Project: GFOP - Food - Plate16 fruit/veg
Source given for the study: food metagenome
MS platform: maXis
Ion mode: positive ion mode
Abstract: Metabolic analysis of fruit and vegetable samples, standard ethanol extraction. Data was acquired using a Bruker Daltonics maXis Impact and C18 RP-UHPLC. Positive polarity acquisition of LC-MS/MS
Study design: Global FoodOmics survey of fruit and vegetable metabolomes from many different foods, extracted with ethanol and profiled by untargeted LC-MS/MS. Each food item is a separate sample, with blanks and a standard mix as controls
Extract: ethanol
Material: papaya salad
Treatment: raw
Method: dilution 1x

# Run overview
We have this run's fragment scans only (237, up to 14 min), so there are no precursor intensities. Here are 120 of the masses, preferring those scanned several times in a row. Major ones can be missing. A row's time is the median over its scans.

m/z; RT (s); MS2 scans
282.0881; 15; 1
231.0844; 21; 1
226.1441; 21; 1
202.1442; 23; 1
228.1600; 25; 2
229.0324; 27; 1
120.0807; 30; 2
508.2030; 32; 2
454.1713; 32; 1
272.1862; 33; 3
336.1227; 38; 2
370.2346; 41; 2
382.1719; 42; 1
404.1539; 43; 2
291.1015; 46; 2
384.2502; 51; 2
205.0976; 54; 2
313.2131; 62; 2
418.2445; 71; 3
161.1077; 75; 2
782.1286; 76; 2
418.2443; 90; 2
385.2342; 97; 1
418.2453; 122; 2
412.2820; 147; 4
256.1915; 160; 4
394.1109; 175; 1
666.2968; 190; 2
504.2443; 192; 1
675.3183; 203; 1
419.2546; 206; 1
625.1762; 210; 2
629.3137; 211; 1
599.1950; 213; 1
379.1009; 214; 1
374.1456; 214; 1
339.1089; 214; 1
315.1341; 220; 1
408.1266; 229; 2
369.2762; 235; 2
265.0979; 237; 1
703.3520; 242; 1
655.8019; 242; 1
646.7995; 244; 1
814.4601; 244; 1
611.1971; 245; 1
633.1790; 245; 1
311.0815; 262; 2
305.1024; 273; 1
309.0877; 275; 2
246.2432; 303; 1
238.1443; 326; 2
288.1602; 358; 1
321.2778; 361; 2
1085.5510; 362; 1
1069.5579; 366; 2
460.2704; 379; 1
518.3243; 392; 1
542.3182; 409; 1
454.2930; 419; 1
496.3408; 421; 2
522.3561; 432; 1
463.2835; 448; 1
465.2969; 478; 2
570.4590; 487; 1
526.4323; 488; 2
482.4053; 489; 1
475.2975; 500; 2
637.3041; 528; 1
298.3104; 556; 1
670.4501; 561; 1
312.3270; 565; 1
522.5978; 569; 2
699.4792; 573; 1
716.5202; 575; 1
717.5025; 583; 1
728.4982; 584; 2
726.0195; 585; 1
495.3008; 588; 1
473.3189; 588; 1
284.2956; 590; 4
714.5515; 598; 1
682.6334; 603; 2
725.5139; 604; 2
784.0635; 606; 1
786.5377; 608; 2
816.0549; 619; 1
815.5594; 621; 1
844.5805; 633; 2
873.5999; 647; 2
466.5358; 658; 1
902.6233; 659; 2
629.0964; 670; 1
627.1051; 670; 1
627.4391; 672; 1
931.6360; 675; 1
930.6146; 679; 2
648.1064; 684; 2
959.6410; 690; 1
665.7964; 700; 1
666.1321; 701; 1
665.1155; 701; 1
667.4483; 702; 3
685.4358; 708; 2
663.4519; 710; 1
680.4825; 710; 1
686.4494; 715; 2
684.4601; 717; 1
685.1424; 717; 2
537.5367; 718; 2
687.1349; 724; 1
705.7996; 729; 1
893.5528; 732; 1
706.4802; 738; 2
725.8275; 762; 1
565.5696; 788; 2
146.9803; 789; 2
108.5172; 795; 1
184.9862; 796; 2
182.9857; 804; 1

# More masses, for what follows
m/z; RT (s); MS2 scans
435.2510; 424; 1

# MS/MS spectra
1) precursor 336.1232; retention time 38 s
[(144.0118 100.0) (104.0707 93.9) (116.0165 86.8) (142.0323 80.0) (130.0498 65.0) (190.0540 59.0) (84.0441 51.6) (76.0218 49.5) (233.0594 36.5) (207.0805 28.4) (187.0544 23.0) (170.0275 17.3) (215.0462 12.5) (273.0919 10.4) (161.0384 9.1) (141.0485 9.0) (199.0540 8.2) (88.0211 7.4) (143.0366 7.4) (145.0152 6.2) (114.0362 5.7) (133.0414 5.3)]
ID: Likely Glutathione ethyl ester, CCOC(=O)CNC(=O)C(CS)NC(=O)CCC(N)C(=O)O or a close isomer (C12H21N3O6S, [M+H]+).
Peak formulas, by exact mass: 76.0218 C2H6NS+; 84.0441 C4H6NO+; 88.0211 C3H6NS+; 104.0707 C4H10NO2+; 116.0165 C4H6NOS+; 130.0498 C5H8NO3+; 141.0485 C6H9N2S+; 142.0323 C6H8NOS+; 144.0118 C5H6NO2S+; 161.0384 C5H9N2O2S+; 170.0275 C7H8NO2S+; 187.0544 C7H11N2O2S+; 190.0540 C7H12NO3S+; 199.0540 C8H11N2O2S+; 207.0805 C7H15N2O3S+; 233.0594 C8H13N2O4S+; 273.0919 C11H17N2O4S+ loss of CH5NO2

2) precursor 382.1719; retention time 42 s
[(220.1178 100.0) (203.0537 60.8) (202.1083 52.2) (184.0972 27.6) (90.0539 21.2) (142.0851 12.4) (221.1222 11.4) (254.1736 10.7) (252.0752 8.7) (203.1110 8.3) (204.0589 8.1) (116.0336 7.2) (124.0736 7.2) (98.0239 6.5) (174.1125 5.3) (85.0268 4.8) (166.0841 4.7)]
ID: Tentatively CC(C)(COC1OC(CO)C(O)C(O)C1O)C(O)C(=O)NCCC(=O)O or a related isomer (C15H27NO10, [M+H]+). Class: Fatty Acyls. A better scan would help confirm this.
Possible structures for C15H27NO10 [M+H]+ (probability): CC(C)(COC1OC(CO)C(O)C(O)C1O)C(O)C(=O)NCCC(=O)O 0.21; other 0.79
Peak formulas, by exact mass: 98.0239 C4H4NO2+; 116.0336 C4H6NO3+; 174.1125 C8H16NO3+; 184.0972 C9H14NO3+; 202.1083 C9H16NO4+; 220.1178 C9H18NO5+

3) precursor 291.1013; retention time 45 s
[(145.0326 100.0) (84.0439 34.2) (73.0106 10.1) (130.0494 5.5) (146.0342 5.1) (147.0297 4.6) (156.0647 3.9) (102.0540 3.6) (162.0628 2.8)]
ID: Level 2: Glutamyl-S-allylcysteine | C11H18N2O5S | [M+H]+ | C=CCSCC(NC(=O)CCC(N)C(=O)O)C(=O)O Stereochemistry is not determined.
Peak formulas, by exact mass: 73.0106 C3H5S+; 84.0439 C4H6NO+; 130.0494 C5H8NO3+ from *C(=O)CCC(N)C(=O)O; 145.0326 C6H9O2S+ from *C(CSCC=C)C(=O)O; 156.0647 C7H10NO3+

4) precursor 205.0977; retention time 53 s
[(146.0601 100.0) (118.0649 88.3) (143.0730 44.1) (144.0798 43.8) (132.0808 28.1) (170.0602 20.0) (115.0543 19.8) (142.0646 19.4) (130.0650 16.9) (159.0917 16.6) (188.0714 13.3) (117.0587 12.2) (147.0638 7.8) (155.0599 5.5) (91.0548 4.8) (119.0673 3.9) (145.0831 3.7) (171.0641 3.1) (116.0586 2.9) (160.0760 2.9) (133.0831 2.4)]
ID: C11H12N2O2, seen as [M+H]+. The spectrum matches Tryptophan, C(c1c[nH]c2ccccc12)C(N)C(=O)O (MSI level 2).
Peak formulas, by exact mass: 91.0548 C7H7+; 115.0543 C9H7+ loss of C2H6N2O2; 118.0649 C8H8N+ from *c1c[nH]c2ccccc12; 130.0650 C9H8N+ indolylmethyl (quinolinium); 132.0808 C9H10N+ from *Cc1c[nH]c2ccccc12; 142.0646 C10H8N+ loss of CH5NO2; 143.0730 C10H9N+•; 146.0601 C9H8NO+ loss of C2H5NO; 159.0917 C10H11N2+ tryptophan immonium; 170.0602 C11H8NO+ loss of H2O + NH3; 188.0714 C11H10NO2+ loss of NH3

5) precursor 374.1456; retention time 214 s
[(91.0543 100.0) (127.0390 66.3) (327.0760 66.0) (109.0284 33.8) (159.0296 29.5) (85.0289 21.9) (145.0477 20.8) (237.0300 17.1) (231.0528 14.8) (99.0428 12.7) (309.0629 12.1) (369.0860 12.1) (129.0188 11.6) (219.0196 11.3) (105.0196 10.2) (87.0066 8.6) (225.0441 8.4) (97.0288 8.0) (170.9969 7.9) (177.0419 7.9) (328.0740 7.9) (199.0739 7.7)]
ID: Tentatively O=C(O)CC(=O)OCC1OC(OCc2ccccc2)C(O)C(O)C1O or a related isomer (C16H20O9, [M+NH4]+). Another ion of the same compound would help confirm this.
Peak formulas, by exact mass: 85.0289 C4H5O2+; 91.0543 C7H7+; 97.0288 C5H5O2+; 109.0284 C6H5O2+; 127.0390 C6H7O3+; 129.0188 C5H5O4+; 159.0296 C6H7O5+

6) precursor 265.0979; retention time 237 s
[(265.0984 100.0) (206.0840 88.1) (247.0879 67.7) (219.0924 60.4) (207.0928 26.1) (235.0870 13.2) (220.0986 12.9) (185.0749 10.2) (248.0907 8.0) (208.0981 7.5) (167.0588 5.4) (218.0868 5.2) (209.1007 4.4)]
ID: [M+H]+ of C16H12N2O2, probably Perlolyrine, OCc1ccc(-c2nccc3c2[nH]c2ccccc23)o1.
Possible structures for C16H12N2O2 [M+H]+ (probability): Perlolyrine, OCc1ccc(-c2nccc3c2[nH]c2ccccc23)o1 0.74; other 0.26
Peak formulas, by exact mass: 206.0840 C14H10N2+•; 207.0928 C14H11N2+ loss of C2H2O2; 219.0924 C15H11N2+ loss of CH2O2; 235.0870 C15H11N2O+ loss of CH2O; 247.0879 C16H11N2O+ loss of H2O; 265.0984 precursor

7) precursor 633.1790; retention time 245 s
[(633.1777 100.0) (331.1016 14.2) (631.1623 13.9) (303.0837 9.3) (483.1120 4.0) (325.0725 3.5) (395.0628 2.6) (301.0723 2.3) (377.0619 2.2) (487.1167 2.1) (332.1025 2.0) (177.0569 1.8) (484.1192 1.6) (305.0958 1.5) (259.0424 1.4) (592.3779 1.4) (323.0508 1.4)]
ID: Likely Hesperidin, COc1ccc(C2CC(=O)c3c(O)cc(OC4OC(COC5OC(C)C(O)C(O)C5O)C(O)C(O)C4O)cc3O2)cc1O or a close isomer (C28H34O15, [M+Na]+).
Possible structures for C28H34O15 [M+Na]+ (probability): Hesperidin, COc1ccc(C2CC(=O)c3c(O)cc(OC4OC(COC5OC(C)C(O)C(O)C5O)C(O)C(O)C4O)cc3O2)cc1O 0.06; COc1cc(C2CC(=O)c3c(O)cc(OC4OC(CO)C(O)C(O)C4OC4OC(C)C(O)C(O)C4O)cc3O2)ccc1O 0.04; Neohesperidin, COc1ccc(C2CC(=O)c3c(O)cc(OC4OC(CO)C(O)C(O)C4OC4OC(C)C(O)C(O)C4O)cc3O2)cc1O 0.04; other 0.86
Peak formulas, by exact mass: 259.0424 C8H12NaO8+; 301.0723 C16H13O6+; 303.0837 C14H16NaO6+; 305.0958 C23H13O+; 377.0619 C19H14NaO7+; 395.0628 C17H15O11+; 633.1777 precursor

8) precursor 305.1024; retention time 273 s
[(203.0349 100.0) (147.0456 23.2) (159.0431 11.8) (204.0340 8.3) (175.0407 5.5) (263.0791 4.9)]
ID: Putatively Oxypeucedanin (C16H16O6, [M+H]+): CC(C)(O)C(O)COc1c2ccoc2cc2oc(=O)ccc12 Isomers are not excluded.
Peak formulas, by exact mass: 203.0349 C11H7O4+ from *Oc1c2ccoc2cc2oc(=O)ccc12

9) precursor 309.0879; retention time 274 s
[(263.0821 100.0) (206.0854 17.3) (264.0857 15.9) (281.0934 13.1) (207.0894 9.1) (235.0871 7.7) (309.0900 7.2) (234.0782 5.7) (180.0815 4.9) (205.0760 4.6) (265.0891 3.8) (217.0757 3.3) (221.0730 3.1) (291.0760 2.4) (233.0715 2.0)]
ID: [M+H]+ of C17H12N2O4, probably Flazin, O=C(O)c1cc2c([nH]c3ccccc32)c(-c2ccc(CO)o2)n1.
Possible structures for C17H12N2O4 [M+H]+ (probability): Flazin, O=C(O)c1cc2c([nH]c3ccccc32)c(-c2ccc(CO)o2)n1 0.81; other 0.19
Peak formulas, by exact mass: 180.0815 C13H10N+; 205.0760 C14H9N2+; 235.0871 C15H11N2O+ loss of C2H2O3; 263.0821 C16H11N2O2+ loss of CH2O2; 281.0934 C16H13N2O3+ loss of CO; 309.0900 precursor

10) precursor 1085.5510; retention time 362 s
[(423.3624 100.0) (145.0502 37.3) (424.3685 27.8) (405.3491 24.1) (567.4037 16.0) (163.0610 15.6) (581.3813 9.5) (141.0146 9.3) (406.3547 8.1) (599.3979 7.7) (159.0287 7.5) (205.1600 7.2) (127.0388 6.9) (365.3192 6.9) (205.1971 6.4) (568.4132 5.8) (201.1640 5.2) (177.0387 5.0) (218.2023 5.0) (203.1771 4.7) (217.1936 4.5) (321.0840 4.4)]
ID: Tentatively CC1=C(O)C(=O)CC(OC2CC(C)(C)CC3C4=CCC5C6(C)CCC(OC7OC(C(=O)O)C(O)C(O)C7OC7OC(CO)C(O)C(O)C7OC7OC(CO)C(O)C(O)C7O)C(C)(CO)C6CCC5(C)C4(C)CCC23C)O1 or a related isomer (C54H84O22, [M+H]+).
Peak formulas, by exact mass: 127.0388 C6H7O3+; 145.0502 C6H9O4+; 159.0287 C6H7O5+; 163.0610 C6H11O5+; 177.0387 C6H9O6+; 201.1640 C15H21+; 365.3192 C27H41+; 423.3624 C30H47O+; 599.3979 C29H59O12+

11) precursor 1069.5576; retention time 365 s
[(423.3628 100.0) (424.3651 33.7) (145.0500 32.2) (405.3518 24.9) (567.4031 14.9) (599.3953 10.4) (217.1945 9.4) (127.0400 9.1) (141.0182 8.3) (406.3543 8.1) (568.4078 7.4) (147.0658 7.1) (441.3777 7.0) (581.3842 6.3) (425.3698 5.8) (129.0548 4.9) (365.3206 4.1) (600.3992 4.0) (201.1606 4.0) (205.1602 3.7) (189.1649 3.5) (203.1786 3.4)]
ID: Likely Soyasaponin bg, CC1=C(O)C(=O)CC(OC2CC(C)(C)CC3C4=CCC5C6(C)CCC(OC7OC(C(=O)O)C(O)C(O)C7OC7OC(CO)C(O)C(O)C7OC7OC(C)C(O)C(O)C7O)C(C)(CO)C6CCC5(C)C4(C)CCC23C)O1 or a close isomer (C54H84O21, [M+H]+).
Peak formulas, by exact mass: 129.0548 C6H9O3+; 141.0182 C6H5O4+; 145.0500 C6H9O4+; 147.0658 C6H11O4+; 217.1945 C16H25+; 365.3206 C27H41+; 405.3518 C30H45+; 423.3628 C30H47O+; 599.3953 C36H55O7+

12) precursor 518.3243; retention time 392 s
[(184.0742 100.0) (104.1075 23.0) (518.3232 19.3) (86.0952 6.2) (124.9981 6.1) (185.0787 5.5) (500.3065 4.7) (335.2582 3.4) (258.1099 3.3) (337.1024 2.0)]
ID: lysophosphatidylcholine; LPC 18:3; C26H48NO7P; [M+H]+. Double-bond position and branching are not determined.
Peak formulas, by exact mass: 104.1075 C5H14NO+; 184.0742 C5H15NO4P+; 518.3232 precursor

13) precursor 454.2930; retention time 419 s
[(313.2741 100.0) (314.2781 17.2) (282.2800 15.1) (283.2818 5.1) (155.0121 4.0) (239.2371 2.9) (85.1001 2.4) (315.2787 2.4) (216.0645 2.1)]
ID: Fragments are those of a lysophosphatidylethanolamine. Mass fits LPE 16:0, C21H44NO7P, as [M+H]+.
Peak formulas, by exact mass: 282.2800 C18H36NO+; 313.2741 C19H37O3+

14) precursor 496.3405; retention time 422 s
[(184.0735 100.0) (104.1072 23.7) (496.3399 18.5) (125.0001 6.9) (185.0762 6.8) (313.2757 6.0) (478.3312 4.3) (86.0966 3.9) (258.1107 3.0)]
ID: Lipid: LPC 16:0 (C24H50NO7P, [M+H]+). Branching and the place of the chain on the backbone are not determined.
Peak formulas, by exact mass: 104.1072 C5H14NO+; 125.0001 C2H6O4P+; 184.0735 C5H15NO4P+; 478.3312 C24H49NO6P+ loss of H2O; 496.3399 precursor

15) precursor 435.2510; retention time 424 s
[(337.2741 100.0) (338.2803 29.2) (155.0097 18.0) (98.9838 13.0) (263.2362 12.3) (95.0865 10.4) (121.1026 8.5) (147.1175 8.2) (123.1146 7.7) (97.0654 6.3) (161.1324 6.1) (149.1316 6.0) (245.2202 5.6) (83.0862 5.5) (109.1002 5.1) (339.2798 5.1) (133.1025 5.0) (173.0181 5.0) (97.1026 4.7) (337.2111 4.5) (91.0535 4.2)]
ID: Tentatively the lipid LPA 18:2 (C21H39O7P, [M+H]+).
Peak formulas, by exact mass: 83.0862 C6H11+; 91.0535 C7H7+; 95.0865 C7H11+; 97.0654 C6H9O+; 98.9838 H4O4P+; 147.1175 C11H15+; 149.1316 C11H17+; 155.0097 C3H8O5P+; 161.1324 C12H17+; 263.2362 C18H31O+; 337.2741 C21H37O3+ loss of H3PO4

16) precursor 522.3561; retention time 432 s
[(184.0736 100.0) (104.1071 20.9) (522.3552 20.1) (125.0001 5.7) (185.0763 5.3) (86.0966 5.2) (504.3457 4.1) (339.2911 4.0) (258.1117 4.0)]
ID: LPC 18:1, C26H52NO7P, [M+H]+; lysophosphatidylcholine by its class-specific fragments.
Peak formulas, by exact mass: 86.0966 C5H12N+; 104.1071 C5H14NO+; 125.0001 C2H6O4P+; 184.0736 C5H15NO4P+; 339.2911 C21H39O3+; 504.3457 C26H51NO6P+ loss of H2O; 522.3552 precursor

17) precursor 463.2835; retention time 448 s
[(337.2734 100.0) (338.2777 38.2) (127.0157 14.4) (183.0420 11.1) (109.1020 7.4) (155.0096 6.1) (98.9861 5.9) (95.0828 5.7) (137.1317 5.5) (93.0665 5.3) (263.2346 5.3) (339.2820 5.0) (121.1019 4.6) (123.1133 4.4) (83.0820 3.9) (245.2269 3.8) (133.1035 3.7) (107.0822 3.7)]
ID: Tentatively CCCCCC=CCC=CCCCCCCCC(=O)OCC(O)COP(=O)(O)OCC or a related isomer (C23H43O7P, [M+H]+). Class: Glycerophospholipids.
Possible structures for C23H43O7P [M+H]+ (probability): CCCCCC=CCC=CCCCCCCCC(=O)OCC(O)COP(=O)(O)OCC 0.41; CCCCCC=CCC=CCCCCCCCC(=O)OC(CO)COP(=O)(O)OCC (in silico) 0.05; other 0.54
Peak formulas, by exact mass: 109.1020 C8H13+; 121.1019 C9H13+; 127.0157 C2H8O4P+; 137.1317 C10H17+; 155.0096 C3H8O5P+; 183.0420 C5H12O5P+; 337.2734 C21H37O3+

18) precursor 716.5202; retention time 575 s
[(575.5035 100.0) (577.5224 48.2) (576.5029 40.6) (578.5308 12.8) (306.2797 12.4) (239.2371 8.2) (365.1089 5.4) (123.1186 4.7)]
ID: PE 34:2, C39H74NO8P, [M+H]+; phosphatidylethanolamine by its class-specific fragments. Only the total of carbons and double bonds is known.
Peak formulas, by exact mass: 239.2371 C16H31O+; 306.2797 C20H36NO+; 575.5035 C37H67O4+

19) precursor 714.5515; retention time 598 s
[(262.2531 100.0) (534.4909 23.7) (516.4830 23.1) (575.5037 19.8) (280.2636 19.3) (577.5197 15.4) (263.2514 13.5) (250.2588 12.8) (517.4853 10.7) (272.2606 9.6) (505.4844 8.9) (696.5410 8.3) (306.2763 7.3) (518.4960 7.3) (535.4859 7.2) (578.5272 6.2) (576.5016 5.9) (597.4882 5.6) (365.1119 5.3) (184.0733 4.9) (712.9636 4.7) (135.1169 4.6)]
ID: Tentatively the lipid HexCer 34:2;O3 (C40H75NO9, [M+H]+).
Peak formulas, by exact mass: 135.1169 C10H15+; 262.2531 C18H32N+; 280.2636 C18H34NO+; 518.4960 C34H64NO2+; 534.4909 C34H64NO3+; 535.4859 C38H63O+; 575.5037 C37H67O4+; 576.5016 C36H66NO4+; 577.5197 C37H69O4+; 597.4882 C39H65O4+; 696.5410 C40H74NO8+ loss of H2O

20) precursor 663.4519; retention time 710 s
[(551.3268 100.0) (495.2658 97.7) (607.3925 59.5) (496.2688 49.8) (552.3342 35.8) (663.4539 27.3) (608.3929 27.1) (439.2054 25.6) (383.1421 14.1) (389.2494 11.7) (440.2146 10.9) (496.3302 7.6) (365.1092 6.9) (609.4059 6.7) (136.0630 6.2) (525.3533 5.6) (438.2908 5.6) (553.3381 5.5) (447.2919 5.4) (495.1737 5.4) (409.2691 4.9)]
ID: Level 2: Tris(2,4-di-tert-butylphenyl)phosphate | C42H63O4P | [M+H]+ | CC(C)(C)c1ccc(OP(=O)(Oc2ccc(C(C)(C)C)cc2C(C)(C)C)Oc2ccc(C(C)(C)C)cc2C(C)(C)C)c(C(C)(C)C)c1 Isomers are not excluded.
Peak formulas, by exact mass: 383.1421 C22H24O4P+; 439.2054 C26H32O4P+; 495.2658 C30H40O4P+; 551.3268 C34H48O4P+; 552.3342 C34H49O4P+•; 607.3925 C38H56O4P+ loss of C4H8; 663.4539 precursor

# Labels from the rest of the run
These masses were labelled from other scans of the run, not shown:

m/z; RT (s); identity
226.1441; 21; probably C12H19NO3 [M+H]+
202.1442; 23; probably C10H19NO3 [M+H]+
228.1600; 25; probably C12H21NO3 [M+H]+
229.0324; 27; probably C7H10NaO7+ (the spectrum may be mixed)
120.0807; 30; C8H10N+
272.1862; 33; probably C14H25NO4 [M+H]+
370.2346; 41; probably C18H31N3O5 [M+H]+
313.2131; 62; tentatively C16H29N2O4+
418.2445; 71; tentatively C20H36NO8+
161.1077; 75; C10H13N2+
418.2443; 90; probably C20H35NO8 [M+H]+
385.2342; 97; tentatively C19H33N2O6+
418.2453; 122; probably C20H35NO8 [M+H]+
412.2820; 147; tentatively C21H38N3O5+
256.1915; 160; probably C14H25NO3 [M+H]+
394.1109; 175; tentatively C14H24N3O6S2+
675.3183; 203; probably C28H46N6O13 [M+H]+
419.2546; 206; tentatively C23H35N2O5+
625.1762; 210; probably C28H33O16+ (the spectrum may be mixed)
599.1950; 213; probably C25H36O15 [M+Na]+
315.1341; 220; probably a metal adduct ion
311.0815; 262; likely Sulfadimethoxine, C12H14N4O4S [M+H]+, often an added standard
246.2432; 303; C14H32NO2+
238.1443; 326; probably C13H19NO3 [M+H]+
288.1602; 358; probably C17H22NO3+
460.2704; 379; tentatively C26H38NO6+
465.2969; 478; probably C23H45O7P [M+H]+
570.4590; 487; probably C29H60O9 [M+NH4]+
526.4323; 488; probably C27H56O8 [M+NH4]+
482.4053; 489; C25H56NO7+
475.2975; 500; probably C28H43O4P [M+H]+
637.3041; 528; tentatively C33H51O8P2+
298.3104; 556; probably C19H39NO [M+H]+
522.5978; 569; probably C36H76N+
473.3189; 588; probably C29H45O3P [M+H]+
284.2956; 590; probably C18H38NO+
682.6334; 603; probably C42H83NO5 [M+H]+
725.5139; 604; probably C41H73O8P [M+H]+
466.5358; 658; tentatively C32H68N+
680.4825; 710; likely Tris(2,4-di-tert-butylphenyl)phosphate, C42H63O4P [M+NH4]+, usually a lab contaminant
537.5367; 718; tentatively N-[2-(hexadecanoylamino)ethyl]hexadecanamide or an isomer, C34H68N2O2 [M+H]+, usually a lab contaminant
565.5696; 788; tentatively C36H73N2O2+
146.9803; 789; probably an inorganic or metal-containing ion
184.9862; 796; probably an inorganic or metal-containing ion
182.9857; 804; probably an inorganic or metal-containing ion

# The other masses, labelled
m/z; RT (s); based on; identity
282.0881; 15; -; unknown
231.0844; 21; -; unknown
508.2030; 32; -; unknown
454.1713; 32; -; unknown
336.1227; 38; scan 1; likely Glutathione ethyl ester or an isomer, C12H21N3O6S [M+H]+
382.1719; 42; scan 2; tentatively CC(C)(COC1OC(CO)C(O)C(O)C1O)C(O)C(=O)NCCC(=O)O or an isomer, C15H27NO10 [M+H]+
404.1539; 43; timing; probably [M+Na]+ of the molecule that gives 382.1719 (C15H27NO10)
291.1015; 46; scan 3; putatively Glutamyl-S-allylcysteine, C11H18N2O5S [M+H]+
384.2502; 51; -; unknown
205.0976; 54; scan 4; putatively Tryptophan, C11H12N2O2 [M+H]+
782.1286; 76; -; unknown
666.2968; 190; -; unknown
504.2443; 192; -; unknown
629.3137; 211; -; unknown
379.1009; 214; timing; probably [M+Na]+ of the molecule that gives 374.1456 (tentatively O=C(O)CC(=O)OCC1OC(OCc2ccccc2)C(O)C(O)C1O or an isomer)
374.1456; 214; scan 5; tentatively O=C(O)CC(=O)OCC1OC(OCc2ccccc2)C(O)C(O)C1O or an isomer, C16H20O9 [M+NH4]+
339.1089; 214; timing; probably [M+H-H2O]+ of the molecule that gives 374.1456 (tentatively O=C(O)CC(=O)OCC1OC(OCc2ccccc2)C(O)C(O)C1O or an isomer)
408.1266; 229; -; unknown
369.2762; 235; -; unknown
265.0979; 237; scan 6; likely Perlolyrine, C16H12N2O2 [M+H]+
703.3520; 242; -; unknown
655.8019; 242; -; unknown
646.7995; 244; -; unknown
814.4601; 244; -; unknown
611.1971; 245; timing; probably [M+H]+ of the molecule that gives 633.1790 (likely Hesperidin or an isomer)
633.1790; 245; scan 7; likely Hesperidin or an isomer, C28H34O15 [M+Na]+
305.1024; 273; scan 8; putatively Oxypeucedanin, C16H16O6 [M+H]+
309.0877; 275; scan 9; likely Flazin, C17H12N2O4 [M+H]+
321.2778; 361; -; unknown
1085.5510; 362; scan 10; tentatively CC1=C(O)C(=O)CC(OC2CC(C)(C)CC3C4=CCC5C6(C)CCC(OC7OC(C(=O)O)C(O)C(O)C7OC7OC(CO)C(O)C(O)C7OC7OC(CO)C(O)C(O)C7O)C(C)(CO)C6CCC5(C)C4(C)CCC23C)O1 or an isomer, C54H84O22 [M+H]+
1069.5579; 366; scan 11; likely Soyasaponin bg or an isomer, C54H84O21 [M+H]+
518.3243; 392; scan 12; LPC 18:3, C26H48NO7P [M+H]+
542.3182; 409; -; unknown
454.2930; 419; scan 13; LPE 16:0, C21H44NO7P [M+H]+
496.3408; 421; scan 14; LPC 16:0, C24H50NO7P [M+H]+
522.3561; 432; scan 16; LPC 18:1, C26H52NO7P [M+H]+
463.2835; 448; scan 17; tentatively CCCCCC=CCC=CCCCCCCCC(=O)OCC(O)COP(=O)(O)OCC or an isomer, C23H43O7P [M+H]+
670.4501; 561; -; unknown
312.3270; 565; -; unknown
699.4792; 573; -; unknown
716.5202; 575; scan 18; PE 34:2, C39H74NO8P [M+H]+
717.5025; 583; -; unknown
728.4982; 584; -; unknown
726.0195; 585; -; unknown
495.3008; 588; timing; probably [M+Na]+ of the molecule that gives 473.3189 (C29H45O3P)
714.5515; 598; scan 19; tentatively HexCer 34:2;O3, C40H75NO9 [M+H]+
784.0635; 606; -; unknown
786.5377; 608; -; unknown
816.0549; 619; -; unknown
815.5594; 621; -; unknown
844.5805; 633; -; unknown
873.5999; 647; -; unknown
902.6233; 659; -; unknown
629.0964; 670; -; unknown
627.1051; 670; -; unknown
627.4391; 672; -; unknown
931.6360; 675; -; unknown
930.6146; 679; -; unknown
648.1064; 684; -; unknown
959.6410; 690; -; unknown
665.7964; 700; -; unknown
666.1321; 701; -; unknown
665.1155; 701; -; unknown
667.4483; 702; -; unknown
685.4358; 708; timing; probably [M+Na]+ of the molecule that gives 663.4519 (putatively Tris(2,4-di-tert-butylphenyl)phosphate), usually a lab contaminant
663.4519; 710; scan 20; putatively Tris(2,4-di-tert-butylphenyl)phosphate, C42H63O4P [M+H]+, usually a lab contaminant
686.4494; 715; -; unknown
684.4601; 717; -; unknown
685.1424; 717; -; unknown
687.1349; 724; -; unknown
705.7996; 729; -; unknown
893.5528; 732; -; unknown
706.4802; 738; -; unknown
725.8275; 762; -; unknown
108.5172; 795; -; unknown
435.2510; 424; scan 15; tentatively LPA 18:2, C21H39O7P [M+H]+

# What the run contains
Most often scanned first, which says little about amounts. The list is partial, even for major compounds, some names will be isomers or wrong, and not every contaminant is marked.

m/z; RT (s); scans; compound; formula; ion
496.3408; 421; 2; LPC 16:0; C24H50NO7P; [M+H]+
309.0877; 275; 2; likely Flazin; C17H12N2O4; [M+H]+
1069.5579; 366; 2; likely Soyasaponin bg or an isomer; C54H84O21; [M+H]+
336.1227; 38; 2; likely Glutathione ethyl ester or an isomer; C12H21N3O6S; [M+H]+
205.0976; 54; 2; putatively Tryptophan; C11H12N2O2; [M+H]+
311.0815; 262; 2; likely Sulfadimethoxine, often an added standard; C12H14N4O4S; [M+H]+
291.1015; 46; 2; putatively Glutamyl-S-allylcysteine; C11H18N2O5S; [M+H]+
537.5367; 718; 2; tentatively N-[2-(hexadecanoylamino)ethyl]hexadecanamide or an isomer, usually a lab contaminant; C34H68N2O2; [M+H]+
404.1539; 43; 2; tentatively CC(C)(COC1OC(CO)C(O)C(O)C1O)C(O)C(=O)NCCC(=O)O or an isomer; C15H27NO10; probably [M+Na]+
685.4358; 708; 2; putatively Tris(2,4-di-tert-butylphenyl)phosphate, usually a lab contaminant; C42H63O4P; probably [M+Na]+
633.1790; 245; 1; likely Hesperidin or an isomer; C28H34O15; [M+Na]+
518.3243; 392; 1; LPC 18:3; C26H48NO7P; [M+H]+
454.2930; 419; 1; LPE 16:0; C21H44NO7P; [M+H]+
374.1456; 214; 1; tentatively O=C(O)CC(=O)OCC1OC(OCc2ccccc2)C(O)C(O)C1O or an isomer; C16H20O9; [M+NH4]+
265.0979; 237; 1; likely Perlolyrine; C16H12N2O2; [M+H]+
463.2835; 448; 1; tentatively CCCCCC=CCC=CCCCCCCCC(=O)OCC(O)COP(=O)(O)OCC or an isomer; C23H43O7P; [M+H]+
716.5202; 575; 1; PE 34:2; C39H74NO8P; [M+H]+
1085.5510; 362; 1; tentatively CC1=C(O)C(=O)CC(OC2CC(C)(C)CC3C4=CCC5C6(C)CCC(OC7OC(C(=O)O)C(O)C(O)C7OC7OC(CO)C(O)C(O)C7OC7OC(CO)C(O)C(O)C7O)C(C)(CO)C6CCC5(C)C4(C)CCC23C)O1 or an isomer; C54H84O22; [M+H]+
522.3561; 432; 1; LPC 18:1; C26H52NO7P; [M+H]+
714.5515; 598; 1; tentatively HexCer 34:2;O3; C40H75NO9; [M+H]+
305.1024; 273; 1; putatively Oxypeucedanin; C16H16O6; [M+H]+
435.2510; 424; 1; tentatively LPA 18:2; C21H39O7P; [M+H]+